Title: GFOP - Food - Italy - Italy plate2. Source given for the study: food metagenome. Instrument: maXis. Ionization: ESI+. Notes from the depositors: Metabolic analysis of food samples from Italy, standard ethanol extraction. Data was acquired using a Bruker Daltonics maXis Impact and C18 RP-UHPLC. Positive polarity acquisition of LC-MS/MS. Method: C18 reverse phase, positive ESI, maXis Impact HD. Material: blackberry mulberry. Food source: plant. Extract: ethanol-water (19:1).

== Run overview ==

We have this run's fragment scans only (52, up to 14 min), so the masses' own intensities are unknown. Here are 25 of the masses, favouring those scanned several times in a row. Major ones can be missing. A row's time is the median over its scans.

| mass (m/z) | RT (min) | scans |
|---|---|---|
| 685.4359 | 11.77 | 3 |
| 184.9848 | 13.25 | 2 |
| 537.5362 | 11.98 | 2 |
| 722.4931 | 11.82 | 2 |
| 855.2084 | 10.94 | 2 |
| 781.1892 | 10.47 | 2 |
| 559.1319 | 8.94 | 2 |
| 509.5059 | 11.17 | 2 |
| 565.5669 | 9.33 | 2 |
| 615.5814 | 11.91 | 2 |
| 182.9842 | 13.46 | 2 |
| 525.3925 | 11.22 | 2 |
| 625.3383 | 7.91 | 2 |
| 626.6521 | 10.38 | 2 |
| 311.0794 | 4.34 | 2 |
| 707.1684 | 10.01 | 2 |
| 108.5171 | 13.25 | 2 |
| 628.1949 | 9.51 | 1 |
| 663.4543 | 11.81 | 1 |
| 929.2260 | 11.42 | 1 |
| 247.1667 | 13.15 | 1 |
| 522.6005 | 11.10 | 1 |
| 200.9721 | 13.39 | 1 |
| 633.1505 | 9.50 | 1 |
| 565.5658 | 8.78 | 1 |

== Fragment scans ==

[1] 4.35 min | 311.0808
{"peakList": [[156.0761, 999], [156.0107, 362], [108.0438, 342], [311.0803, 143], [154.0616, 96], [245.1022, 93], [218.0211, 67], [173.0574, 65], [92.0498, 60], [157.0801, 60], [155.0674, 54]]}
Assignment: Likely Sulfadimethoxine, COc1cc(NS(=O)(=O)c2ccc(N)cc2)nc(OC)n1 (C12H14N4O4S, [M+H]+). Estimated probability 0.79. Class: Benzene and substituted derivatives.
Peak assignments: 92.0498 C6H6N+ | 108.0438 C6H6NO+ | 154.0616 C6H8N3O2+ | 156.0107 C6H6NO2S+ | 156.0761 C6H10N3O2+ | 245.1022 C12H13N4O2+ loss of H2O2S | 311.0803 C12H15N4O4S+ (precursor)
Possible structures for C12H14N4O4S [M+H]+ (probability): 0.79 Sulfadimethoxine, COc1cc(NS(=O)(=O)c2ccc(N)cc2)nc(OC)n1 | 0.09 sulphamoprine, COc1cc(OC)nc(NS(=O)(=O)c2ccc(N)cc2)n1 | 0.05 Sulfadoxine, COc1ncnc(NS(=O)(=O)c2ccc(N)cc2)c1OC | 0.07 something else

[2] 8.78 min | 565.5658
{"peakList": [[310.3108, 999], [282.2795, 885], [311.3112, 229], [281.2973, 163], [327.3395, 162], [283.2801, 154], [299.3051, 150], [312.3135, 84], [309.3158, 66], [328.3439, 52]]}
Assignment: Likely N-[2-(hexadecanoylamino)ethyl]octadecanamide, CCCCCCCCCCCCCCCCCC(=O)NCCNC(=O)CCCCCCCCCCCCCCC or a close isomer (C36H72N2O2, [M+H]+). Estimated probability 0.73. Class: Fatty Acyls.
Peak assignments: 282.2795 C18H36NO+ | 299.3051 C18H39N2O+ | 309.3158 C21H41O+ | 310.3108 C20H40NO+

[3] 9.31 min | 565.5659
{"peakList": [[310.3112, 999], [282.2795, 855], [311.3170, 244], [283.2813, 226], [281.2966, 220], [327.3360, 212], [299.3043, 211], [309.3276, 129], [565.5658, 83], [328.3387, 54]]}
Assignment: Likely N-[2-(hexadecanoylamino)ethyl]octadecanamide, CCCCCCCCCCCCCCCCCC(=O)NCCNC(=O)CCCCCCCCCCCCCCC or a close isomer (C36H72N2O2, [M+H]+). Estimated probability 0.73. Class: Fatty Acyls.
Peak assignments: 281.2966 C18H37N2+ | 282.2795 C18H36NO+ | 299.3043 C18H39N2O+ | 309.3276 C20H41N2+ | 310.3112 C20H40NO+ | 327.3360 C20H43N2O+ | 565.5658 C36H73N2O2+ (precursor)

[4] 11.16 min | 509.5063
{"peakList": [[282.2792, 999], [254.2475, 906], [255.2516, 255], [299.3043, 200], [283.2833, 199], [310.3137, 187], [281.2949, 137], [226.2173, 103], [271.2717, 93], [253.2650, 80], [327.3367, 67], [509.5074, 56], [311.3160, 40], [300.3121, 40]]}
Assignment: [M+H]+ of C32H64N2O2; a weak lead is N-[2-(tetradecanoylamino)ethyl]hexadecanamide, CCCCCCCCCCCCCCCC(=O)NCCNC(=O)CCCCCCCCCCCCC or something close to it. Estimated probability 0.50. Class: Fatty Acyls.
Peak assignments: 226.2173 C14H28NO+ | 253.2650 C16H33N2+ | 254.2475 C16H32NO+ | 281.2949 C18H37N2+ | 282.2792 C18H36NO+ | 299.3043 C18H39N2O+ | 327.3367 C20H43N2O+ | 509.5074 C32H65N2O2+ (precursor)

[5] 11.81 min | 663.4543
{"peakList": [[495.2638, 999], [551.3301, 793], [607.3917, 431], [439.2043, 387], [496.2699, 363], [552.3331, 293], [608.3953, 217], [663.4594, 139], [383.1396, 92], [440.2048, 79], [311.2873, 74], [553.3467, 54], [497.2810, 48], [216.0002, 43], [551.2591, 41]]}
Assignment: Tris(2,4-di-tert-butylphenyl)phosphate, C42H63O4P, [M+H]+, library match (level 2). SMILES CC(C)(C)c1ccc(OP(=O)(Oc2ccc(C(C)(C)C)cc2C(C)(C)C)Oc2ccc(C(C)(C)C)cc2C(C)(C)C)c(C(C)(C)C)c1. (Organic acids and derivatives / Organic phosphoric acids and derivatives).
Peak assignments: 383.1396 C22H24O4P+ | 439.2043 C26H32O4P+ | 495.2638 C30H40O4P+ | 551.3301 C34H48O4P+ | 607.3917 C38H56O4P+ loss of C4H8 | 608.3953 C38H57O4P+• | 663.4594 C42H64O4P+ (precursor)

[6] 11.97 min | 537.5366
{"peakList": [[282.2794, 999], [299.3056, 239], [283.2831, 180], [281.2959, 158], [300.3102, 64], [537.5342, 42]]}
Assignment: [M+H]+ of C34H68N2O2; a weak lead is N-[2-(hexadecanoylamino)ethyl]hexadecanamide, CCCCCCCCCCCCCCCC(=O)NCCNC(=O)CCCCCCCCCCCCCCC or something close to it. Estimated probability 0.68. Class: Fatty Acyls.
Peak assignments: 281.2959 C18H37N2+ | 282.2794 C18H36NO+ | 299.3056 C18H39N2O+ | 537.5342 C34H69N2O2+ (precursor)

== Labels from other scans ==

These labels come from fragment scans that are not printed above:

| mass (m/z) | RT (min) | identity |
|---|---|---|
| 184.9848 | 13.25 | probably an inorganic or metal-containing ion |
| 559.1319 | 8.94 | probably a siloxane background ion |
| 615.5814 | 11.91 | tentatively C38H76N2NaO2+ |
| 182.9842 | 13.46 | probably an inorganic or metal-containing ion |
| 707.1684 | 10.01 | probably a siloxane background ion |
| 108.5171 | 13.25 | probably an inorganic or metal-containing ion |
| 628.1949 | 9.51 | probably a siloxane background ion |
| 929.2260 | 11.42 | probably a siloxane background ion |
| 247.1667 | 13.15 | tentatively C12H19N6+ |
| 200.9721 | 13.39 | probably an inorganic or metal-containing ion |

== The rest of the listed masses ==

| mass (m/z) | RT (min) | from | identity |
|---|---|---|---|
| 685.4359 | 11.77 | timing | probably [M+Na]+ of the molecule that gives 663.4543 (putatively Tris(2,4-di-tert-butylphenyl)phosphate), usually a lab contaminant |
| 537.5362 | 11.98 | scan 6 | tentatively N-[2-(hexadecanoylamino)ethyl]hexadecanamide or an isomer, C34H68N2O2 [M+H]+, usually a lab contaminant |
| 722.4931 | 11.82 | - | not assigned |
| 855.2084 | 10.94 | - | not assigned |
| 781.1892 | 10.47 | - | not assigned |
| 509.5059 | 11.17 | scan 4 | tentatively N-[2-(tetradecanoylamino)ethyl]hexadecanamide or an isomer, C32H64N2O2 [M+H]+, usually a lab contaminant |
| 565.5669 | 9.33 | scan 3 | likely N-[2-(hexadecanoylamino)ethyl]octadecanamide or an isomer, C36H72N2O2 [M+H]+, usually a lab contaminant |
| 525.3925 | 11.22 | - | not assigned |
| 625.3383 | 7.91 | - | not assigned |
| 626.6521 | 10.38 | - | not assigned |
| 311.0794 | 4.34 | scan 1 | likely Sulfadimethoxine, C12H14N4O4S [M+H]+, often an added standard |
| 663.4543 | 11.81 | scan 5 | putatively Tris(2,4-di-tert-butylphenyl)phosphate, C42H63O4P [M+H]+, usually a lab contaminant |
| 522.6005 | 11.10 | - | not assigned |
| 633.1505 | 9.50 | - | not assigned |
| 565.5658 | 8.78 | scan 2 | likely N-[2-(hexadecanoylamino)ethyl]octadecanamide or an isomer, C36H72N2O2 [M+H]+, usually a lab contaminant |

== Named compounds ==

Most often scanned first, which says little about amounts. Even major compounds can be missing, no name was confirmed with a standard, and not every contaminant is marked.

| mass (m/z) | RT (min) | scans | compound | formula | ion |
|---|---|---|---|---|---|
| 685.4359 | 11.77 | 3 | putatively Tris(2,4-di-tert-butylphenyl)phosphate, usually a lab contaminant | C42H63O4P | probably [M+Na]+ |
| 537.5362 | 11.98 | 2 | tentatively N-[2-(hexadecanoylamino)ethyl]hexadecanamide or an isomer, usually a lab contaminant | C34H68N2O2 | [M+H]+ |
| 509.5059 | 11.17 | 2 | tentatively N-[2-(tetradecanoylamino)ethyl]hexadecanamide or an isomer, usually a lab contaminant | C32H64N2O2 | [M+H]+ |
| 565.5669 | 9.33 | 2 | likely N-[2-(hexadecanoylamino)ethyl]octadecanamide or an isomer, usually a lab contaminant | C36H72N2O2 | [M+H]+ |
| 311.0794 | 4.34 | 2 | likely Sulfadimethoxine, often an added standard | C12H14N4O4S | [M+H]+ |